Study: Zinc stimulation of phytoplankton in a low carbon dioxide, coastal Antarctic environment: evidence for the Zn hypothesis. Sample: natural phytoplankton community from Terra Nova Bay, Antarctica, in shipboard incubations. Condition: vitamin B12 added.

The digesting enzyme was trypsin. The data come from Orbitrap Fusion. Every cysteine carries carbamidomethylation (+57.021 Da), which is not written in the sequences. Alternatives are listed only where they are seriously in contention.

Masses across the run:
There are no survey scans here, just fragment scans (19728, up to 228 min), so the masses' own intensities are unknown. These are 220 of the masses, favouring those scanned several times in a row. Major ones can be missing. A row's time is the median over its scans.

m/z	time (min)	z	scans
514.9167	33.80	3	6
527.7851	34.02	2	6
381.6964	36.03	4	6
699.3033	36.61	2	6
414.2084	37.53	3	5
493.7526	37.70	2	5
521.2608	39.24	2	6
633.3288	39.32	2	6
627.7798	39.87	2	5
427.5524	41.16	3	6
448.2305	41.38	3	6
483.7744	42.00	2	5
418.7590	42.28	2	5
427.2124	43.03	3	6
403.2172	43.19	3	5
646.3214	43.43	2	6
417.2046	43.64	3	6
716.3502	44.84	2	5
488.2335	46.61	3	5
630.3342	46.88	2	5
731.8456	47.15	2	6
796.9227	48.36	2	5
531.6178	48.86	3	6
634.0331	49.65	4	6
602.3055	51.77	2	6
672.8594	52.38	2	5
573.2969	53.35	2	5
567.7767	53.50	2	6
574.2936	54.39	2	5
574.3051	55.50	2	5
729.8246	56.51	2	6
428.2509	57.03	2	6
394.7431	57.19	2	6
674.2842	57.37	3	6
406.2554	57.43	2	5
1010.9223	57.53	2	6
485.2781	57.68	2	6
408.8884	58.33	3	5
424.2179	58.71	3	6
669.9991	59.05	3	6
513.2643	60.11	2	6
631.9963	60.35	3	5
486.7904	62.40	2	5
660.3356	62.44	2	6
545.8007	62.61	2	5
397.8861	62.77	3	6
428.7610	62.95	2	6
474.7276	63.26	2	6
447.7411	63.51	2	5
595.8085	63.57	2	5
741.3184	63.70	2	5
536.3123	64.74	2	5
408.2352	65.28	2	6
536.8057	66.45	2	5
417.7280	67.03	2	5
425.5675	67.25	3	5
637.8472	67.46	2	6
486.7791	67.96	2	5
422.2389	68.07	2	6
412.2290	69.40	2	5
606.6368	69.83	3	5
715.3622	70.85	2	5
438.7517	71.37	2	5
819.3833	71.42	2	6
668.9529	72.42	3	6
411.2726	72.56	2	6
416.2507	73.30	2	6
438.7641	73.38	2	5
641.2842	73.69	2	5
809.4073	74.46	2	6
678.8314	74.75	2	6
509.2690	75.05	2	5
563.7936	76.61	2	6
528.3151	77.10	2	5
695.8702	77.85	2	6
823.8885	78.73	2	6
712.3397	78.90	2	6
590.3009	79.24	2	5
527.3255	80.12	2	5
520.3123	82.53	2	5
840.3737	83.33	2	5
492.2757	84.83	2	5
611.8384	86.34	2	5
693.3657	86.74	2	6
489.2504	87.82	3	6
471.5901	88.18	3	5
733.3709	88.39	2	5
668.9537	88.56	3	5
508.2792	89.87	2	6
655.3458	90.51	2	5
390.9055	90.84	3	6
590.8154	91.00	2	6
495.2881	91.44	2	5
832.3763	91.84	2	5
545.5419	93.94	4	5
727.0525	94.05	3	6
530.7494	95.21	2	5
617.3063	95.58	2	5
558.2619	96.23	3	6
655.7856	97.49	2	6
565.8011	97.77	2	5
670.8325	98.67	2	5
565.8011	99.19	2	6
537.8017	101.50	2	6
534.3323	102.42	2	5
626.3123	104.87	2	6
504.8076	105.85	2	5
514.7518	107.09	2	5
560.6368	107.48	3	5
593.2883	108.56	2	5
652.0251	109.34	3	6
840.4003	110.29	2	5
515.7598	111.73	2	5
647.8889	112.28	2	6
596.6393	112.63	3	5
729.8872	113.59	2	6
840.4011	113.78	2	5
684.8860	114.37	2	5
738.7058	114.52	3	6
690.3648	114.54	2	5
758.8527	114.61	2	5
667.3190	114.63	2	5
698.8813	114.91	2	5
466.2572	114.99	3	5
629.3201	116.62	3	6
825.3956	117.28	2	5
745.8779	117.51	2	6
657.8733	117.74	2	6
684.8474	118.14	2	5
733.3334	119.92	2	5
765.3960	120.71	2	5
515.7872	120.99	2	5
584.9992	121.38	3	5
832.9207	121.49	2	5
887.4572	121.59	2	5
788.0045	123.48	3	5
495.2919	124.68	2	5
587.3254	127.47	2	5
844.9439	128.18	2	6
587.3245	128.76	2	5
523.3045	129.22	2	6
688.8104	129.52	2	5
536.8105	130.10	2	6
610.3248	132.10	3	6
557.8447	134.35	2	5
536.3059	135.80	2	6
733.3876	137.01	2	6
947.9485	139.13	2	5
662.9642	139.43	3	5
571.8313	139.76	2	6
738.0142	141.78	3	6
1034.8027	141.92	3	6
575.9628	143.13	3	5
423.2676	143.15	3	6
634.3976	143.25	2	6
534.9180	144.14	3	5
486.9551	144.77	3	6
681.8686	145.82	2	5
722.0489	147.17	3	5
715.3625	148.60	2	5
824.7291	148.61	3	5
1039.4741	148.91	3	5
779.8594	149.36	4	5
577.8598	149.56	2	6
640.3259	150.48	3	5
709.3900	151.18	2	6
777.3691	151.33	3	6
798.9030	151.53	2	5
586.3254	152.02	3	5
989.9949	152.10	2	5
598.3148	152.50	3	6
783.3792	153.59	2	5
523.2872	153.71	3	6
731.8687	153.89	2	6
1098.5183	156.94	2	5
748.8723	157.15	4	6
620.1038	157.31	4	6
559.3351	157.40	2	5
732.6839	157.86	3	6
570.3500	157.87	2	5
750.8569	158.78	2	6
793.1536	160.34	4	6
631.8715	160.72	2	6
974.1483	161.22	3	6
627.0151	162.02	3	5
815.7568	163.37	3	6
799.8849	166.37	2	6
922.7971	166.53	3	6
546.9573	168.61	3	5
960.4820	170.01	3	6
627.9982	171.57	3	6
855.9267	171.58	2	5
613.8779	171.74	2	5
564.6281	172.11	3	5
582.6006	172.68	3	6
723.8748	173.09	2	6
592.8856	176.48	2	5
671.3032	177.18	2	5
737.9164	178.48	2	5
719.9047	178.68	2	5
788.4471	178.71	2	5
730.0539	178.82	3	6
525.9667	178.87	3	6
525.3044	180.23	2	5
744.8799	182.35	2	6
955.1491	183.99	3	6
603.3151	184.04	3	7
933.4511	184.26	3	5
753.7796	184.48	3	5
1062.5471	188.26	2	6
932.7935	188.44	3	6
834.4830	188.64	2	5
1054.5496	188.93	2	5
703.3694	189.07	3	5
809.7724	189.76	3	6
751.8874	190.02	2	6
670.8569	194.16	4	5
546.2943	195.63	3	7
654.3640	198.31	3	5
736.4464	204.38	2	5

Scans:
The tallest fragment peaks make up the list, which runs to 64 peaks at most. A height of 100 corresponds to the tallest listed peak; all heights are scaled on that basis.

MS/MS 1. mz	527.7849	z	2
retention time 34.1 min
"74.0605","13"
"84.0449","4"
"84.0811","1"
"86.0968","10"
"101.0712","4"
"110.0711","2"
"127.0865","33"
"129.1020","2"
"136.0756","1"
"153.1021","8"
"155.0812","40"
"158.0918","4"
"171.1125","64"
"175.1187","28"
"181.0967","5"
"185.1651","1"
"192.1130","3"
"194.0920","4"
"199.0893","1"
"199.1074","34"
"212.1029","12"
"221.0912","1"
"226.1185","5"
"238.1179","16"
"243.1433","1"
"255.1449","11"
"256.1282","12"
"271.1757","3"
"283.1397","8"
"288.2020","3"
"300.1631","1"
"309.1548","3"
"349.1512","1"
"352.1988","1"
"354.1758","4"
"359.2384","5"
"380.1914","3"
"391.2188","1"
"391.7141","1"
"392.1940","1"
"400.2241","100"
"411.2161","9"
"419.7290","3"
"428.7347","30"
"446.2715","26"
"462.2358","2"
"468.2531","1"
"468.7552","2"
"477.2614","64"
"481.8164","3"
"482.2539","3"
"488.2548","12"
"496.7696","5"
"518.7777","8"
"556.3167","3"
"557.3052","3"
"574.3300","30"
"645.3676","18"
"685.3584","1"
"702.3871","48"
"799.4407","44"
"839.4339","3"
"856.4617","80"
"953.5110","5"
Ion assignments: y(1) +R (175.12), y(2) +L (288.20), y(3) +A (359.24), y(4) +S (446.27), y(5) +Q (574.33), y(6) +A (645.37), y(7) +G (702.39), y(8) +P (799.44), y(8)++ (400.22), y(9) +G (856.46), y(9)++ (428.73), y(10) +P (953.51), y(10)++ (477.26), b(2) +TP (199.11), b(3) +G (256.13), y(1)-NH3 (158.09), y(2)-NH3 (271.18), y(5)-H2O (556.32), y(5)-NH3 (557.31), y(7)-NH3 (685.36), y(8)-H2O++ (391.22), y(8)-NH3++ (391.71), y(9)-NH3 (839.43), y(9)-H2O++ (419.73), y(10)-H2O++ (468.25), b(2)-H2O (181.10), b(3)-H2O (238.12), b(5)-H2O (392.19), a(1) (74.06), a(2) (171.11), prec-H2O++ (518.78), internal-PG-CO (127.09), internal-PG (155.08), internal-GPG (212.10), internal-PGA (226.12), internal-GPGA (283.14), internal-PGPG (309.15), internal-PGAQ (354.18), internal-PGPGA (380.19), imm. Q-NH3 (84.04), imm. L/I (86.10), imm. Q (101.07)
Assignment: TPGPGAQSALR
Confidence: confident, 99%

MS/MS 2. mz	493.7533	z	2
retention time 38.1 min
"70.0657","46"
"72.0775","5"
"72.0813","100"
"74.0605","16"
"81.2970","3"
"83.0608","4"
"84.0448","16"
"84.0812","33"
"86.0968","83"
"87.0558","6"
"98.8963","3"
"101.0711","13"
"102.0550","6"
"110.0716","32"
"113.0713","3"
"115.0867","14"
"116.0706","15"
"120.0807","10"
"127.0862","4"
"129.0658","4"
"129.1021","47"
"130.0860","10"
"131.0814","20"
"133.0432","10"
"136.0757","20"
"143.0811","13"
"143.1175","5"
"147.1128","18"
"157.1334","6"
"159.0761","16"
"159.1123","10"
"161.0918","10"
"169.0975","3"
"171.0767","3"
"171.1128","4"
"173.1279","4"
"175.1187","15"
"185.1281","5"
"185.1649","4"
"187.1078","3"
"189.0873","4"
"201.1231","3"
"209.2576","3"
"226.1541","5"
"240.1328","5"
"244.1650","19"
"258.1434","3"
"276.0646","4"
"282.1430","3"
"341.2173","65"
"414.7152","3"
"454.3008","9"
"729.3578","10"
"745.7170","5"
Ion assignments: y(1) +K (147.11), y(2) +P (244.17), y(3) +P (341.22), y(4) +I (454.30), y(6) +CD (729.36), y(7)++ +V (414.72), b(2) +AS (159.08), b(3) +V (258.14), y(1)-H2O (129.10), y(1)-NH3 (130.09), y(2)-H2O (226.15), b(3)-H2O (240.13), a(2) (131.08), internal-SV-CO (159.11), internal-SV-H2O (169.10), internal-SV (187.11), internal-CD (276.06), imm. P (70.07), imm. V (72.08), imm. K-NH3 (84.08), imm. L/I (86.10), imm. C(cam) (133.04)
Assignment: ASVCDIPPK
Confidence: confident, 99%

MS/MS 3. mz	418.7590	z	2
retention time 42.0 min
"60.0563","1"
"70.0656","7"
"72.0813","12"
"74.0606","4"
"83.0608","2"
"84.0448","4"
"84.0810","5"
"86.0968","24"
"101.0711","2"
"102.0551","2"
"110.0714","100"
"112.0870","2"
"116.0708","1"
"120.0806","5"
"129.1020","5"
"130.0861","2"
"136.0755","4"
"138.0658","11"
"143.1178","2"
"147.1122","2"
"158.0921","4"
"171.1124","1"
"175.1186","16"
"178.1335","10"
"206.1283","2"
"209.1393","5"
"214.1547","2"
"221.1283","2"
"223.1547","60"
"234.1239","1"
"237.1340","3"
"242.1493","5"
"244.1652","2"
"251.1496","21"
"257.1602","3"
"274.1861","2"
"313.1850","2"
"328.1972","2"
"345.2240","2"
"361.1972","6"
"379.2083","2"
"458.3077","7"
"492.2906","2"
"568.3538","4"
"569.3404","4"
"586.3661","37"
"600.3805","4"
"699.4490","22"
Ion assignments: y(1) +R (175.12), y(2) +V (274.19), y(3) +A (345.22), y(4) +L (458.31), y(5) +Q (586.37), y(6) +L (699.45), b(2) +HL (251.15), b(3) +Q (379.21), b(4) +L (492.29), y(1)-NH3 (158.09), y(2)-NH3 (257.16), y(3)-NH3 (328.20), y(5)-NH3 (569.34), b(3)-H2O (361.20), a(2) (223.15), internal-AV-CO (143.12), internal-AV (171.11), internal-LQ-CO (214.15), internal-LQ (242.15), internal-QLA (313.19), imm. V (72.08), imm. Q-NH3 (84.04), imm. L/I (86.10), imm. Q (101.07), imm. H (110.07), imm. R-NH3 (112.09)
Assignment: HLQLAVR
Confidence: confident, 98%

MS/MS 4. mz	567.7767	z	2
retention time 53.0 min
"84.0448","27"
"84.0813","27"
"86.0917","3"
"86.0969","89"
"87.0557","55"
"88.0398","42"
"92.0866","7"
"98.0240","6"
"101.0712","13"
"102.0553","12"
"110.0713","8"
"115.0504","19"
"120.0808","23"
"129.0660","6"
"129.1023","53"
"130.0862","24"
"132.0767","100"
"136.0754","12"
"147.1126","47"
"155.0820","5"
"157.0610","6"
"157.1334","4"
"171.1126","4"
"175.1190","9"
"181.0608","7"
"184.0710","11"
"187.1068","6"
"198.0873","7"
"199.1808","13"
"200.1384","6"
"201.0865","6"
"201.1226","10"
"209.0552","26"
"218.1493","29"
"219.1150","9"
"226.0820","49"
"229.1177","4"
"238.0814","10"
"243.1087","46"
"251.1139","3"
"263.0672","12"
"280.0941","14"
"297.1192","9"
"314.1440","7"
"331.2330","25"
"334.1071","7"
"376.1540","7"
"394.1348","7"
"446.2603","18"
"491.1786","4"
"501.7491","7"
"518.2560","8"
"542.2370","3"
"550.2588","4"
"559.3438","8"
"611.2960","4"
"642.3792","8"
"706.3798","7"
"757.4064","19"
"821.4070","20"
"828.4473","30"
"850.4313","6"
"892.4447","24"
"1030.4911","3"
Ion assignments: y(1) +K (147.11), y(2) +A (218.15), y(3) +L (331.23), y(4) +D (446.26), y(5) +I (559.34), y(6) +M[Oxidation] (706.38), y(7) +D (821.41), y(8) +A (892.44), b(2) +NQ (243.11), b(3) +A (314.14), y(1)-H2O (129.10), y(1)-NH3 (130.09), y(2)-H2O (200.14), y(2)-NH3 (201.12), y(6)-CH4SO (642.38), y(7)-CH4SO (757.41), y(8)-CH4SO (828.45), y(9)-H2O++ (501.75), b(2)-NH3 (226.08), b(3)-NH3 (297.12), a(1) (87.06), internal-ID (229.12), internal-DM[Oxidation] (263.07), internal-ADM[Oxidation] (334.11), internal-DM[Oxidation]I (376.15), internal-DM[Oxidation]ID (491.18), imm. Q-NH3 (84.04), imm. K-NH3 (84.08), imm. L/I (86.10), imm. D (88.04), imm. Q (101.07)
Assignment: NQADM[Oxidation]IDLAK
Confidence: confident, 99%

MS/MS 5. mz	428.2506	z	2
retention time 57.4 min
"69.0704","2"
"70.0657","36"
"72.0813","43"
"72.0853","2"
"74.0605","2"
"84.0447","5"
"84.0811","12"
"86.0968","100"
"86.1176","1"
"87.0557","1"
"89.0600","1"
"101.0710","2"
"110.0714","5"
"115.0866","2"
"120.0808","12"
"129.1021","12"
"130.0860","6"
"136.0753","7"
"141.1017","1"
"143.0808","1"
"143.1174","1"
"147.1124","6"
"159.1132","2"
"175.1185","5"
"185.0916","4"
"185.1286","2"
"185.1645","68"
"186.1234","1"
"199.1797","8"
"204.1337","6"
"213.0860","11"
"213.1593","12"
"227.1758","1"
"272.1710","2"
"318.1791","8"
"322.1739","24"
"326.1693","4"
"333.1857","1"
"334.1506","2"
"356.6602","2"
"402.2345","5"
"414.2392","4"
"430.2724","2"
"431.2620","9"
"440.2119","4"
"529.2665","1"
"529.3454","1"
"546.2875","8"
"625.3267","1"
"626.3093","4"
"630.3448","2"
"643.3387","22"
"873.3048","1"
Ion assignments: y(1) +K (147.11), y(2) +G (204.13), y(3) +N (318.18), y(4) +L (431.26), y(5) +D (546.29), y(6) +P (643.34), y(6)++ (322.17), b(2) +VI (213.16), y(1)-H2O (129.10), y(1)-NH3 (130.09), y(2)-H2O (186.12), y(6)-H2O (625.33), y(6)-NH3 (626.31), a(2) (185.16), internal-PD-CO (185.09), internal-PD (213.09), internal-IPD (326.17), internal-PDLN (440.21), imm. P (70.07), imm. V (72.08), imm. K-NH3 (84.08), imm. L/I (86.10), imm. N (87.06)
Assignment: VIPDLNGK
Confidence: confident, 99%

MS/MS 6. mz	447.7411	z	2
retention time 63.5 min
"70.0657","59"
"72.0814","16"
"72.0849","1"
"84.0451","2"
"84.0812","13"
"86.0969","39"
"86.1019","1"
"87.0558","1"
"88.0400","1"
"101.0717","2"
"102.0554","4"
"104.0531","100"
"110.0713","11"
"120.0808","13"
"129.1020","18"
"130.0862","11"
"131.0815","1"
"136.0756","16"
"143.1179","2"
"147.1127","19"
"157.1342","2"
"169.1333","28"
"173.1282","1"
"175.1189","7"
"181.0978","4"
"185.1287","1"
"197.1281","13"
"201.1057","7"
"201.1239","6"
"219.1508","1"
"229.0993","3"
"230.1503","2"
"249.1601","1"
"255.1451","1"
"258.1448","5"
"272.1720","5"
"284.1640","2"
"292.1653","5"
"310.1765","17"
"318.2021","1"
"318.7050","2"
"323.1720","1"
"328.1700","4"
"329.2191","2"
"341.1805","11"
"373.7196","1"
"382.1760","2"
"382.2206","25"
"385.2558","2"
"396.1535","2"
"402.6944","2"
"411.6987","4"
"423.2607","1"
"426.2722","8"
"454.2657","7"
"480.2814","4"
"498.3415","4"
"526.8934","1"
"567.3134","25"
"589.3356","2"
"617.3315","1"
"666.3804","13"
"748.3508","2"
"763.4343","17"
Ion assignments: y(1) +K (147.11), y(2) +Y (310.18), y(3) +I (423.26), y(4) +G (480.28), y(5) +S (567.31), y(5)++ (284.16), y(6) +V (666.38), y(7) +P (763.43), y(7)++ (382.22), b(2) +MP (229.10), b(3) +V (328.17), y(1)-H2O (129.10), y(1)-NH3 (130.09), y(2)-H2O (292.17), a(2) (201.11), internal-PV-CO (169.13), internal-PV (197.13), internal-SGI (258.14), internal-PVSG (341.18), internal-PVSGI (454.27), internal-PVSGIY (617.33), imm. P (70.07), imm. V (72.08), imm. K-NH3 (84.08), imm. L/I (86.10), imm. M (104.05), imm. Y (136.08)
Assignment: MPVSGIYK
Confidence: confident, 99%

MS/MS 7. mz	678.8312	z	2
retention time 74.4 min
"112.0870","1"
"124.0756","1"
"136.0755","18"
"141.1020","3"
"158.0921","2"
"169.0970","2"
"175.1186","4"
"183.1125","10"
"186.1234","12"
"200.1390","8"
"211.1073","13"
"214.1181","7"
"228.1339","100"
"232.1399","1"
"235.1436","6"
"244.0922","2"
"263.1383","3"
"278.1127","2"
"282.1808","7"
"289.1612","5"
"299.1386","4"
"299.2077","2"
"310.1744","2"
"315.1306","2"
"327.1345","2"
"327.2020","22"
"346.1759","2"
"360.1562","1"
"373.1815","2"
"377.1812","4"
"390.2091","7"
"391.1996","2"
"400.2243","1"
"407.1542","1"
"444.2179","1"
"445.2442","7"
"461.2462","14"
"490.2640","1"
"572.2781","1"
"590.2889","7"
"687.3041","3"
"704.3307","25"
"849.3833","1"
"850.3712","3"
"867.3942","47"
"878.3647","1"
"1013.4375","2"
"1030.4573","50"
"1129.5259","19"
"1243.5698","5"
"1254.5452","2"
Ion assignments: y(1) +R (175.12), y(2) +G (232.14), y(3) +G (289.16), y(4) +T (390.21), y(5) +A (461.25), y(6) +E (590.29), y(7) +N (704.33), y(8) +Y (867.39), y(9) +Y (1030.46), y(10) +V (1129.53), y(11) +N (1243.57), b(2) +IN (228.13), b(3) +V (327.20), b(4) +Y (490.26), y(1)-NH3 (158.09), y(4)-NH3 (373.18), y(5)-NH3 (444.22), y(6)-H2O (572.28), y(7)-NH3 (687.30), y(8)-H2O (849.38), y(8)-NH3 (850.37), y(9)-NH3 (1013.44), b(2)-NH3 (211.11), b(3)-NH3 (310.17), a(2) (200.14), a(3) (299.21), internal-NV-CO (186.12), internal-NV (214.12), internal-VY-CO (235.14), internal-NE (244.09), internal-VY (263.14), internal-YN (278.11), internal-YY-CO (299.14), internal-NEA (315.13), internal-YY (327.13), internal-NVY (377.18), internal-YNE (407.15), imm. R-NH3 (112.09), imm. Y (136.08)
Assignment: INVYYNEATGGR
Confidence: confident, 99%

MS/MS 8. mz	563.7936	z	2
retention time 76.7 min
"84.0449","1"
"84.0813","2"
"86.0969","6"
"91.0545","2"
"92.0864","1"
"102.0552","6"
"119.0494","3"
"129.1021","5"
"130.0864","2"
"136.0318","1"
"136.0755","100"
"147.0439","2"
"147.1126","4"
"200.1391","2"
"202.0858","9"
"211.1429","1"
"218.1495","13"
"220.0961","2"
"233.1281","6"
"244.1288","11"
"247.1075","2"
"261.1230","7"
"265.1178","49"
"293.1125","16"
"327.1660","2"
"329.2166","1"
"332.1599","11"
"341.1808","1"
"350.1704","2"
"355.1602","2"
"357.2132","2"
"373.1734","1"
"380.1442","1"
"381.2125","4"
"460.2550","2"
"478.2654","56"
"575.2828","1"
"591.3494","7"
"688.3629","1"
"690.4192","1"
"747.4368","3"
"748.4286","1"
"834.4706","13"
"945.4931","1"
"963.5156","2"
Ion assignments: y(1) +K (147.11), y(2) +A (218.15), y(3) +Y (381.21), y(4) +P (478.27), y(5) +I (591.35), y(6) +V (690.42), y(7) +G (747.44), y(8) +S (834.47), y(9) +E (963.52), b(2) +YE (293.11), b(3) +S (380.14), y(1)-H2O (129.10), y(1)-NH3 (130.09), y(2)-H2O (200.14), y(4)-H2O (460.26), a(2) (265.12), internal-IP (211.14), internal-PY-CO (233.13), internal-SGV (244.13), internal-PY (261.12), internal-PYA (332.16), internal-SGVI (357.21), internal-ESGV (373.17), imm. E-H2O (84.04), imm. K-NH3 (84.08), imm. L/I (86.10), imm. E (102.06), imm. Y (136.08)
Assignment: YESGVIPYAK
Confidence: confident, 99%

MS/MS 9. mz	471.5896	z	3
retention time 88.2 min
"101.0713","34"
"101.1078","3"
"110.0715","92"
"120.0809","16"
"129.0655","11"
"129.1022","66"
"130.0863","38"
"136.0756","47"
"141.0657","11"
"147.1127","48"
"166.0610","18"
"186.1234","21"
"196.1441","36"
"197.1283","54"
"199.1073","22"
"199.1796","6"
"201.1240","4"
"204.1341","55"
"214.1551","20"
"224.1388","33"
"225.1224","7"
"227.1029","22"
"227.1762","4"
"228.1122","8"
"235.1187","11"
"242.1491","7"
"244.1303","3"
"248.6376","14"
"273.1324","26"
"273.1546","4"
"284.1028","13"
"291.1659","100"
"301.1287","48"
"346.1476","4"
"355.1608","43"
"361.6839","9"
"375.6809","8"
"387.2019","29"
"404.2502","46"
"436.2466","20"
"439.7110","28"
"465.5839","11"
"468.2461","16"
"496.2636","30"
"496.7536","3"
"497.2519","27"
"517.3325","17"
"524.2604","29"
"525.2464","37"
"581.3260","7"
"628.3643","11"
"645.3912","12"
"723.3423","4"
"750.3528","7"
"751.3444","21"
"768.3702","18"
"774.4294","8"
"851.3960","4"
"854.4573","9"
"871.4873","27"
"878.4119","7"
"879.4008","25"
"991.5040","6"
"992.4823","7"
Ion assignments: y(1) +K (147.11), y(2) +G (204.13), y(3) +S (291.17), y(4) +I (404.25), y(5) +L (517.33), y(6) +Q (645.39), y(7) +E (774.43), y(8) +P (871.49), y(8)++ (436.25), b(2) +QL (242.15), b(6) (768.37), y(1)-H2O (129.10), y(1)-NH3 (130.09), y(2)-H2O (186.12), y(3)-H2O (273.15), y(6)-NH3 (628.36), y(8)-NH3 (854.46), y(9)-NH3++ (496.26), b(2)-H2O (224.14), b(2)-NH3 (225.12), b(3)-H2O (387.20), b(4)-H2O (524.26), b(4)-NH3 (525.25), b(6)-H2O (750.35), b(6)-NH3 (751.34), b(6)-H2O++ (375.68), b(7)-H2O (878.41), b(7)-NH3 (879.40), b(7)-H2O++ (439.71), b(8)-H2O (991.50), b(8)-NH3 (992.48), a(1) (101.07), a(2) (214.16), prec-H2O+++ (465.58), internal-PE-CO (199.11), internal-LI-CO (199.18), internal-IS (201.12), internal-PE (227.10), internal-LI (227.18), internal-HP (235.12), internal-YH-CO (273.13), internal-YH (301.13), internal-PEQ (355.16), internal-PEQL (468.25), internal-PEQLI (581.33), imm. K (101.11), imm. H (110.07), imm. Y (136.08)
Assignment: QLYHPEQLISGK
Confidence: tentative, 50%
Other possibilities: QLYHPEQIISGK (tentative, 50%)
Leucine and isoleucine cannot be told apart here.

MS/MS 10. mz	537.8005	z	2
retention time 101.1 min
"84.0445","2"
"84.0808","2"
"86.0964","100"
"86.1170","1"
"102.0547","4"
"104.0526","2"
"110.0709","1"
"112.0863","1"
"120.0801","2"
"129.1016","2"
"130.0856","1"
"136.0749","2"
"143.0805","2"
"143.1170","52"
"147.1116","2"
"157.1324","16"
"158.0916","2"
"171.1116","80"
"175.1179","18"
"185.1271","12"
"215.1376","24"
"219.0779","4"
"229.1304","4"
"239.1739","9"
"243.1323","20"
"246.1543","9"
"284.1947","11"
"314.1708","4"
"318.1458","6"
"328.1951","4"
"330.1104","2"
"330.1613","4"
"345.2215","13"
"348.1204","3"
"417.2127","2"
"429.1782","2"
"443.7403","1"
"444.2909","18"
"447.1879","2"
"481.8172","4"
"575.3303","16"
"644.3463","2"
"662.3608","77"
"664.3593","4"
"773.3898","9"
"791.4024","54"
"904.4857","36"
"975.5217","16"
Ion assignments: y(1) +R (175.12), y(2) +A (246.15), y(3) +V (345.22), y(4) +V (444.29), y(5) +M (575.33), y(6) +S (662.36), y(7) +E (791.40), y(8) +L (904.49), y(9) +A (975.52), b(2) +VA (171.11), b(3) +L (284.19), y(1)-NH3 (158.09), y(2)-NH3 (229.13), y(3)-NH3 (328.20), y(6)-H2O (644.35), y(7)-H2O (773.39), y(8)-H2O++ (443.74), a(2) (143.12), internal-AL-CO (157.13), internal-AL (185.13), internal-LE-CO (215.14), internal-SM (219.08), internal-LE (243.13), internal-ALE (314.17), internal-SMV (318.15), internal-ESM-H2O (330.11), internal-LES (330.16), internal-ESM (348.12), internal-SMVV (417.21), internal-ESMV (447.19), imm. E-H2O (84.04), imm. L/I (86.10), imm. E (102.05), imm. M (104.05), imm. R-NH3 (112.09)
Assignment: VALESMVVAR
Confidence: confident, 99%

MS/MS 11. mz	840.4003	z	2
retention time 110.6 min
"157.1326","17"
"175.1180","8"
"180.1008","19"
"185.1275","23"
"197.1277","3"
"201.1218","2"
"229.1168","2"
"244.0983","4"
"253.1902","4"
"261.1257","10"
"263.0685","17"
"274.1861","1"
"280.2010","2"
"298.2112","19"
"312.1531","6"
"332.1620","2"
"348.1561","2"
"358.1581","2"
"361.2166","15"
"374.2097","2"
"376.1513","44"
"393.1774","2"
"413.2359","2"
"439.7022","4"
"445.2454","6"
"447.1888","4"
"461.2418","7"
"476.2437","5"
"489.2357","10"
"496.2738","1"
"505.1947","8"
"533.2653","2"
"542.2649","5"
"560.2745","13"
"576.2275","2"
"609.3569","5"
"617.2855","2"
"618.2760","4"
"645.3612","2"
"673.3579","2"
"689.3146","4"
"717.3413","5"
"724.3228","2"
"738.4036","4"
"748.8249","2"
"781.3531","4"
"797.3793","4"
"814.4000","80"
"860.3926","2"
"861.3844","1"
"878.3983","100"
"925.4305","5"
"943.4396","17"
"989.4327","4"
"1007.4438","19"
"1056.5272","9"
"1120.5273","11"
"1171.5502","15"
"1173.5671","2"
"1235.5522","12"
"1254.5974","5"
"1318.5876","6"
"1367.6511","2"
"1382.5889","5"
Ion assignments: y(1) +R (175.12), y(2) +V (274.19), y(3) +S (361.22), y(4) +D (476.24), y(6) +TM[Oxidation] (724.32), y(7) +G (781.35), y(8) +P (878.40), y(8)++ (439.70), y(9) +E (1007.44), y(10) +L (1120.53), y(11) +D (1235.55), y(11)++ (618.28), y(12) +M[Oxidation] (1382.59), b(2) +AI (185.13), b(3) +L (298.21), b(4) +M[Oxidation] (445.25), b(5) +D (560.27), b(6) +L (673.36), y(8)-CH4SO (814.40), y(8)-H2O (860.39), y(8)-NH3 (861.38), y(9)-CH4SO (943.44), y(9)-H2O (989.43), y(10)-CH4SO (1056.53), y(11)-CH4SO (1171.55), y(12)-CH4SO (1318.59), b(3)-H2O (280.20), b(5)-CH4SO (496.27), b(5)-H2O (542.26), b(6)-CH4SO (609.36), b(7)-CH4SO (738.40), a(2) (157.13), a(6) (645.36), internal-DL-CO (201.12), internal-DL (229.12), internal-LM[Oxidation] (261.13), internal-M[Oxidation]D (263.07), internal-DLE (358.16), internal-ILM[Oxidation] (374.21), internal-LM[Oxidation]D (376.15), internal-ILM[Oxidation]D (489.24), internal-M[Oxidation]DLE (505.19)
Assignment: AILM[Oxidation]DLEPGTM[Oxidation]DSVR
Confidence: confident, 99%

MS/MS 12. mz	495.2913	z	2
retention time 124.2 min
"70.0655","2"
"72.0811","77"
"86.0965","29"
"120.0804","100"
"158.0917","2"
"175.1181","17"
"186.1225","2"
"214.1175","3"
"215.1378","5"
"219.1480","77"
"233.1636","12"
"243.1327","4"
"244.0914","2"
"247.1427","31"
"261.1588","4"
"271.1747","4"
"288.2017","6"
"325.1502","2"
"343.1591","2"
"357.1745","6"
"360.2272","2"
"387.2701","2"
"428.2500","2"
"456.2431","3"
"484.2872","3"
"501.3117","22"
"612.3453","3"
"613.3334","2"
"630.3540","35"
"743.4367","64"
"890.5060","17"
Ion assignments: y(1) +R (175.12), y(2) +I (288.20), y(3) +V (387.27), y(4) +N (501.31), y(5) +E (630.35), y(6) +L (743.44), y(7) +F (890.51), b(2) +VF (247.14), b(3) +L (360.23), y(1)-NH3 (158.09), y(2)-NH3 (271.17), y(4)-NH3 (484.29), y(5)-H2O (612.35), y(5)-NH3 (613.33), a(2) (219.15), internal-NV-CO (186.12), internal-NV (214.12), internal-LE-CO (215.14), internal-FL-CO (233.16), internal-LE (243.13), internal-EN (244.09), internal-FL (261.16), internal-ENV-H2O (325.15), internal-ENV (343.16), internal-LEN (357.17), internal-LENV (456.24), imm. V (72.08), imm. L/I (86.10), imm. F (120.08)
Assignment: VFLENVIR
Confidence: tentative, 50%
Other possibilities: VFLENVLR (tentative, 50%)
Leucine and isoleucine cannot be told apart here.

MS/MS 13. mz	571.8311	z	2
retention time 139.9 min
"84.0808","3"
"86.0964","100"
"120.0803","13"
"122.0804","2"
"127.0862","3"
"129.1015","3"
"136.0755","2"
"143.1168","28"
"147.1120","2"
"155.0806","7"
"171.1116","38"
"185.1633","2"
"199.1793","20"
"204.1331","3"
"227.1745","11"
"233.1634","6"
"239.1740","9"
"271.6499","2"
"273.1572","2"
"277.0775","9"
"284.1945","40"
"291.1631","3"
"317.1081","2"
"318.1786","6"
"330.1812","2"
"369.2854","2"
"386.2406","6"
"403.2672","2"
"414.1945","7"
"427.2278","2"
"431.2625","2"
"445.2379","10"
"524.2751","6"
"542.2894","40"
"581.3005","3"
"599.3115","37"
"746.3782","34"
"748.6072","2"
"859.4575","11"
Ion assignments: y(1) +K (147.11), y(2) +G (204.13), y(3) +S (291.16), y(5) +PG (445.24), y(6) +P (542.29), y(6)++ (271.65), y(7) +G (599.31), y(8) +F (746.38), y(9) +L (859.46), b(2) +GI (171.11), b(3) +L (284.19), y(1)-H2O (129.10), y(3)-H2O (273.16), y(5)-H2O (427.23), y(6)-H2O (524.28), y(7)-H2O (581.30), a(2) (143.12), internal-GP-CO (127.09), internal-GP (155.08), internal-IL-CO (199.18), internal-IL (227.17), internal-LFG (318.18), internal-LLFG (431.26), imm. K-NH3 (84.08), imm. L/I (86.10), imm. F (120.08)
Assignment: GILLFGPPGSGK
Confidence: confident, 99%

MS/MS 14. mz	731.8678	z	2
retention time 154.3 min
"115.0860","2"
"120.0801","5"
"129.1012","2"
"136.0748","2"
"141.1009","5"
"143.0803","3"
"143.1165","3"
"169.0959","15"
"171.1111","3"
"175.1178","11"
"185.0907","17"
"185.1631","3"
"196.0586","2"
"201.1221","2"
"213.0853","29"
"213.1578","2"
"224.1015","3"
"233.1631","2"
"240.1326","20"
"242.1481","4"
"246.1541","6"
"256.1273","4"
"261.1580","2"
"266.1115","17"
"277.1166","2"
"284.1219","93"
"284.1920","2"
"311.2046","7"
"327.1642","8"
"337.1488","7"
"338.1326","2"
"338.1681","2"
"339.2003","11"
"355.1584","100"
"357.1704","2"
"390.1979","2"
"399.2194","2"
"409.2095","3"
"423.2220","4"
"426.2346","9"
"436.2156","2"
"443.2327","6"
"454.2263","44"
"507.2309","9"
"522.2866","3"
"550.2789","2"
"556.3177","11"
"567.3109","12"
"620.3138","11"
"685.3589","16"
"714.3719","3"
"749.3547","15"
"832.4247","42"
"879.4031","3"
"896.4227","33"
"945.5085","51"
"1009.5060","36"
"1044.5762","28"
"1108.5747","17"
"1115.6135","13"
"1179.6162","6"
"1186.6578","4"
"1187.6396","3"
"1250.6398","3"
Ion assignments: y(1) +R (175.12), y(2) +A (246.15), y(4) +NM[Oxidation] (507.23), y(5) +I (620.31), y(6) +E (749.35), y(7) +F (896.42), y(8) +L (1009.51), y(9) +V (1108.57), y(10) +A (1179.62), y(11) +A (1250.64), b(2) +DP (213.09), b(3) +A (284.12), b(4) +A (355.16), b(5) +V (454.23), b(6) +L (567.31), b(7) +F (714.37), y(4)-CH4SO (443.23), y(5)-CH4SO (556.32), y(6)-CH4SO (685.36), y(7)-CH4SO (832.42), y(7)-NH3 (879.40), y(8)-CH4SO (945.51), y(9)-CH4SO (1044.58), y(10)-CH4SO (1115.61), b(3)-H2O (266.11), b(4)-H2O (337.15), b(5)-H2O (436.22), a(2) (185.09), a(3) (256.13), a(4) (327.16), a(5) (426.23), internal-AA-CO (115.09), internal-PA-CO (141.10), internal-AA (143.08), internal-AV-CO (143.12), internal-PA (169.10), internal-AV (171.11), internal-VL-CO (185.16), internal-VL (213.16), internal-LF-CO (233.16), internal-PAA (240.13), internal-AAV (242.15), internal-LF (261.16), internal-FE (277.12), internal-PAAV (339.20), internal-LFE (390.20), imm. F (120.08)
Assignment: DPAAVLFEINM[Oxidation]AR
Confidence: confident, 99%

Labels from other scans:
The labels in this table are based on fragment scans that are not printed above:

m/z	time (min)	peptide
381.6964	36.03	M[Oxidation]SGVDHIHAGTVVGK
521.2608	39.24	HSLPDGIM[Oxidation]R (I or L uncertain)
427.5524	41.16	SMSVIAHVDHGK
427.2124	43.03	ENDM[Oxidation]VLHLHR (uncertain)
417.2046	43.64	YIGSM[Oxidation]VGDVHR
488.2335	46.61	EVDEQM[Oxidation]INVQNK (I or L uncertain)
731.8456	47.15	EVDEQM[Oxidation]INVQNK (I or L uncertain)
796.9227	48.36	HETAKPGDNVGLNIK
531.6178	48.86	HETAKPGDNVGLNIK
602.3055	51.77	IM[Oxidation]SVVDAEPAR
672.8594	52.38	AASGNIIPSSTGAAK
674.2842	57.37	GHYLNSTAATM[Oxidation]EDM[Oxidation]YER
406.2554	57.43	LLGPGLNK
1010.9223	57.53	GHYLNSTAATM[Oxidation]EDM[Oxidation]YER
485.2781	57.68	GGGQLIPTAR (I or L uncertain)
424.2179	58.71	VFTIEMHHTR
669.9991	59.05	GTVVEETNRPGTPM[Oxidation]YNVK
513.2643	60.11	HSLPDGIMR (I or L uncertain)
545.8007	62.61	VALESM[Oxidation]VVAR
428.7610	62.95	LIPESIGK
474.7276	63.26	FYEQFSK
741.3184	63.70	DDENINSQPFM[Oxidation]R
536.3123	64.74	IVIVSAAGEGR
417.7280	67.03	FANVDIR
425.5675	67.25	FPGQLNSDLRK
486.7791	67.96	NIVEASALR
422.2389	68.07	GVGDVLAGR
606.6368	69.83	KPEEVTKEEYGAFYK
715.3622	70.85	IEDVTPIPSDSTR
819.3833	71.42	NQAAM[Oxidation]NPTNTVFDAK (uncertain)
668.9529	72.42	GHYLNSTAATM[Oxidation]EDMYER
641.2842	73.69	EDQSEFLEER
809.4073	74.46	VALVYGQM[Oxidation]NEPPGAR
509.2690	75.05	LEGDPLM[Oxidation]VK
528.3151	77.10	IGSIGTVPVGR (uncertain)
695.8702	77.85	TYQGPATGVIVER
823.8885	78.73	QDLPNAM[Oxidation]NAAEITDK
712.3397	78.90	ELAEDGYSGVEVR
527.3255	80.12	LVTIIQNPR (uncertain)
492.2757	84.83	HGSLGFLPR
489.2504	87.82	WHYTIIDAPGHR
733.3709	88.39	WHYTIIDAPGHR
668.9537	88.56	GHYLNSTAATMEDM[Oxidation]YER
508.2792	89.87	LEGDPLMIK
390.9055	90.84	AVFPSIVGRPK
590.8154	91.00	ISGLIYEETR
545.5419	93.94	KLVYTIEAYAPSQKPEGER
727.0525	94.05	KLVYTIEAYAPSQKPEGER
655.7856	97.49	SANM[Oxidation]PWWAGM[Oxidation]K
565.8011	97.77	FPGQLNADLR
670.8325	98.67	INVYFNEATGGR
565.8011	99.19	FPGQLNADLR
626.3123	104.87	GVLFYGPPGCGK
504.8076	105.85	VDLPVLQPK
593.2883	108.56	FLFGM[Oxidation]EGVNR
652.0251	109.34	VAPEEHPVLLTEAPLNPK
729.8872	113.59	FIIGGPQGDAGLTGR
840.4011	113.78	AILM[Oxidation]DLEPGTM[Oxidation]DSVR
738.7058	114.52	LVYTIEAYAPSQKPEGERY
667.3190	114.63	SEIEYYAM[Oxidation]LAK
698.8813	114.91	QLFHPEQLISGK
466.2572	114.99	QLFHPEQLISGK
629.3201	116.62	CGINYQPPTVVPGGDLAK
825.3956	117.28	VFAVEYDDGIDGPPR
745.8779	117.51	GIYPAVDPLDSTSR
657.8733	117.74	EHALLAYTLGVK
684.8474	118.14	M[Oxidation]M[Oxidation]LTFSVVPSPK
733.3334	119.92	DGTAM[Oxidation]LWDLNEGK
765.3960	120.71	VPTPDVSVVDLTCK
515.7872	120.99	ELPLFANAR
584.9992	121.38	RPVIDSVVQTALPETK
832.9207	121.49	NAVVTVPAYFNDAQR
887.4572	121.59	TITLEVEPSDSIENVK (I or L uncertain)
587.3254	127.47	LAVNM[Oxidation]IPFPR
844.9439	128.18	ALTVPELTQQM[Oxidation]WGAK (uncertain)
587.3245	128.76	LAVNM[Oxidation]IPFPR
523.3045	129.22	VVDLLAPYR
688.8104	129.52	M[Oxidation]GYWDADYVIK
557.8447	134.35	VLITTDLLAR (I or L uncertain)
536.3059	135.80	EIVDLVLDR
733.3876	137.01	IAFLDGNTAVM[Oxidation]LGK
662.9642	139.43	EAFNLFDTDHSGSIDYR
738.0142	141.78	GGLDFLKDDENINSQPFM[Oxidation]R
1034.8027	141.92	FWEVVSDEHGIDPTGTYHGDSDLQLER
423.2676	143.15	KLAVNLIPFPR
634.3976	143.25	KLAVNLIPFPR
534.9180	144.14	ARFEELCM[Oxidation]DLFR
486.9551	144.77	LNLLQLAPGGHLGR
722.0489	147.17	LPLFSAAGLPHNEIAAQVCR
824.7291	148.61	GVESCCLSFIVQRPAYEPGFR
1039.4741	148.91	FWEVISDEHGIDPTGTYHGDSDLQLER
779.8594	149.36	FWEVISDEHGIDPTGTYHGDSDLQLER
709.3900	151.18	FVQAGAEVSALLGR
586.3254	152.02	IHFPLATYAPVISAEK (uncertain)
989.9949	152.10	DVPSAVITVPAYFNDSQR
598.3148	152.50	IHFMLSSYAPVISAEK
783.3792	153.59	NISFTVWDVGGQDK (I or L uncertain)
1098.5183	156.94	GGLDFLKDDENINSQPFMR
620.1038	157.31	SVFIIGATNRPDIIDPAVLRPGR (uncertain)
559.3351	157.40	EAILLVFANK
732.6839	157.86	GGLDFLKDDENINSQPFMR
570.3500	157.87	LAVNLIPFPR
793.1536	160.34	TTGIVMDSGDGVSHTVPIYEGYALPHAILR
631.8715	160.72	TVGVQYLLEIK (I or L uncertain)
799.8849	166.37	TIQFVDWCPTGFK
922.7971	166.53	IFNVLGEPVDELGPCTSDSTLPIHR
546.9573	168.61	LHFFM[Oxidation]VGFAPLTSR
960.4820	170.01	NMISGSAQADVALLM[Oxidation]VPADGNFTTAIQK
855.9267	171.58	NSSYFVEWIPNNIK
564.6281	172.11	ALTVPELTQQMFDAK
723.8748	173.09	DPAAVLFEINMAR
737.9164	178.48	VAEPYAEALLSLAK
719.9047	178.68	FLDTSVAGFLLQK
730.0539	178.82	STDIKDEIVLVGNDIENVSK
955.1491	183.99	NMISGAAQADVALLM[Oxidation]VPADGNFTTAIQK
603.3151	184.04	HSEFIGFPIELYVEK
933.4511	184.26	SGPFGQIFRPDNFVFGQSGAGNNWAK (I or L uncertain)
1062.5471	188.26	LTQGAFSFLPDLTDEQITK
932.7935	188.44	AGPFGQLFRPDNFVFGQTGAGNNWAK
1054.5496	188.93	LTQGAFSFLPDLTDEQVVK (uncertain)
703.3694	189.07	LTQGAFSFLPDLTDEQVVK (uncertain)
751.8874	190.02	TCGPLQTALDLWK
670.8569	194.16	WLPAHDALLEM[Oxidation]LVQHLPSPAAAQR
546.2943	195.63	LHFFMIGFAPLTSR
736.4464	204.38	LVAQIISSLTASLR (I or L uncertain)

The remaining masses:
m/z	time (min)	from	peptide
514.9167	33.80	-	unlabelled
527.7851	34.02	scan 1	TPGPGAQSALR
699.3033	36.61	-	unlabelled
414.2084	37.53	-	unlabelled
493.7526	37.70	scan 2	ASVCDIPPK
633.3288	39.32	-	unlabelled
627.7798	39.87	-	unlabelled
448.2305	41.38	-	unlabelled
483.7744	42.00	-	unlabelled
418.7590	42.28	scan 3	HLQLAVR
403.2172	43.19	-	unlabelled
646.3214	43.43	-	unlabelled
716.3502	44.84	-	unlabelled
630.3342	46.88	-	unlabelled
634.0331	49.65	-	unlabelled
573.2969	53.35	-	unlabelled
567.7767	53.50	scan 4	NQADM[Oxidation]IDLAK
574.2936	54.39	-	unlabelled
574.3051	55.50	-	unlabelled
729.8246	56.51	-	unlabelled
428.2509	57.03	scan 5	VIPDLNGK
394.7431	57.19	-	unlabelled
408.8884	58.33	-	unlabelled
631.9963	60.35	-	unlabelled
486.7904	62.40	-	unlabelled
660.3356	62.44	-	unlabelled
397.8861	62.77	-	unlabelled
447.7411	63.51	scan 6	MPVSGIYK
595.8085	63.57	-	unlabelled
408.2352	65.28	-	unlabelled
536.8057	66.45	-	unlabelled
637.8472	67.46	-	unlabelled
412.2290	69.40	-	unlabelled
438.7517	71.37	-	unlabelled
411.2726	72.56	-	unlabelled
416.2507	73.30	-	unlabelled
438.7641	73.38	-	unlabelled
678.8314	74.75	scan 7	INVYYNEATGGR
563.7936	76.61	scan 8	YESGVIPYAK
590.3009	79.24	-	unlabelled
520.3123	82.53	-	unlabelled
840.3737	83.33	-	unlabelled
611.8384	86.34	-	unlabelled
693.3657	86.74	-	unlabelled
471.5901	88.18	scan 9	QLYHPEQLISGK (I or L uncertain)
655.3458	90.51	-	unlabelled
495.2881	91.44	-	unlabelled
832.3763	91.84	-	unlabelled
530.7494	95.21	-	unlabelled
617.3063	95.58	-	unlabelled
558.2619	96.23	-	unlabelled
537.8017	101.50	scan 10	VALESMVVAR
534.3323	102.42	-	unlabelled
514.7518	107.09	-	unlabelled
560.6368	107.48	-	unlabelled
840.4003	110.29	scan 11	AILM[Oxidation]DLEPGTM[Oxidation]DSVR
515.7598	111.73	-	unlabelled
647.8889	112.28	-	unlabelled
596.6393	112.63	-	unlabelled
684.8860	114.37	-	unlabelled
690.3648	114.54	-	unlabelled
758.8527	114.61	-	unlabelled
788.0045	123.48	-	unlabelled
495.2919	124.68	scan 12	VFLENVIR (I or L uncertain)
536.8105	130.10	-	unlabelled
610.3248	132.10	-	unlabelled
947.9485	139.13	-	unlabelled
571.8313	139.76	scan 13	GILLFGPPGSGK
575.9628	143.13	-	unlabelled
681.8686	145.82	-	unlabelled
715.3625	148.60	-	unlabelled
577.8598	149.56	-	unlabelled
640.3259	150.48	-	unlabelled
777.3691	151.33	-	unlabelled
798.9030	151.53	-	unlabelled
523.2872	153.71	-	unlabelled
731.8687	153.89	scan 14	DPAAVLFEINM[Oxidation]AR
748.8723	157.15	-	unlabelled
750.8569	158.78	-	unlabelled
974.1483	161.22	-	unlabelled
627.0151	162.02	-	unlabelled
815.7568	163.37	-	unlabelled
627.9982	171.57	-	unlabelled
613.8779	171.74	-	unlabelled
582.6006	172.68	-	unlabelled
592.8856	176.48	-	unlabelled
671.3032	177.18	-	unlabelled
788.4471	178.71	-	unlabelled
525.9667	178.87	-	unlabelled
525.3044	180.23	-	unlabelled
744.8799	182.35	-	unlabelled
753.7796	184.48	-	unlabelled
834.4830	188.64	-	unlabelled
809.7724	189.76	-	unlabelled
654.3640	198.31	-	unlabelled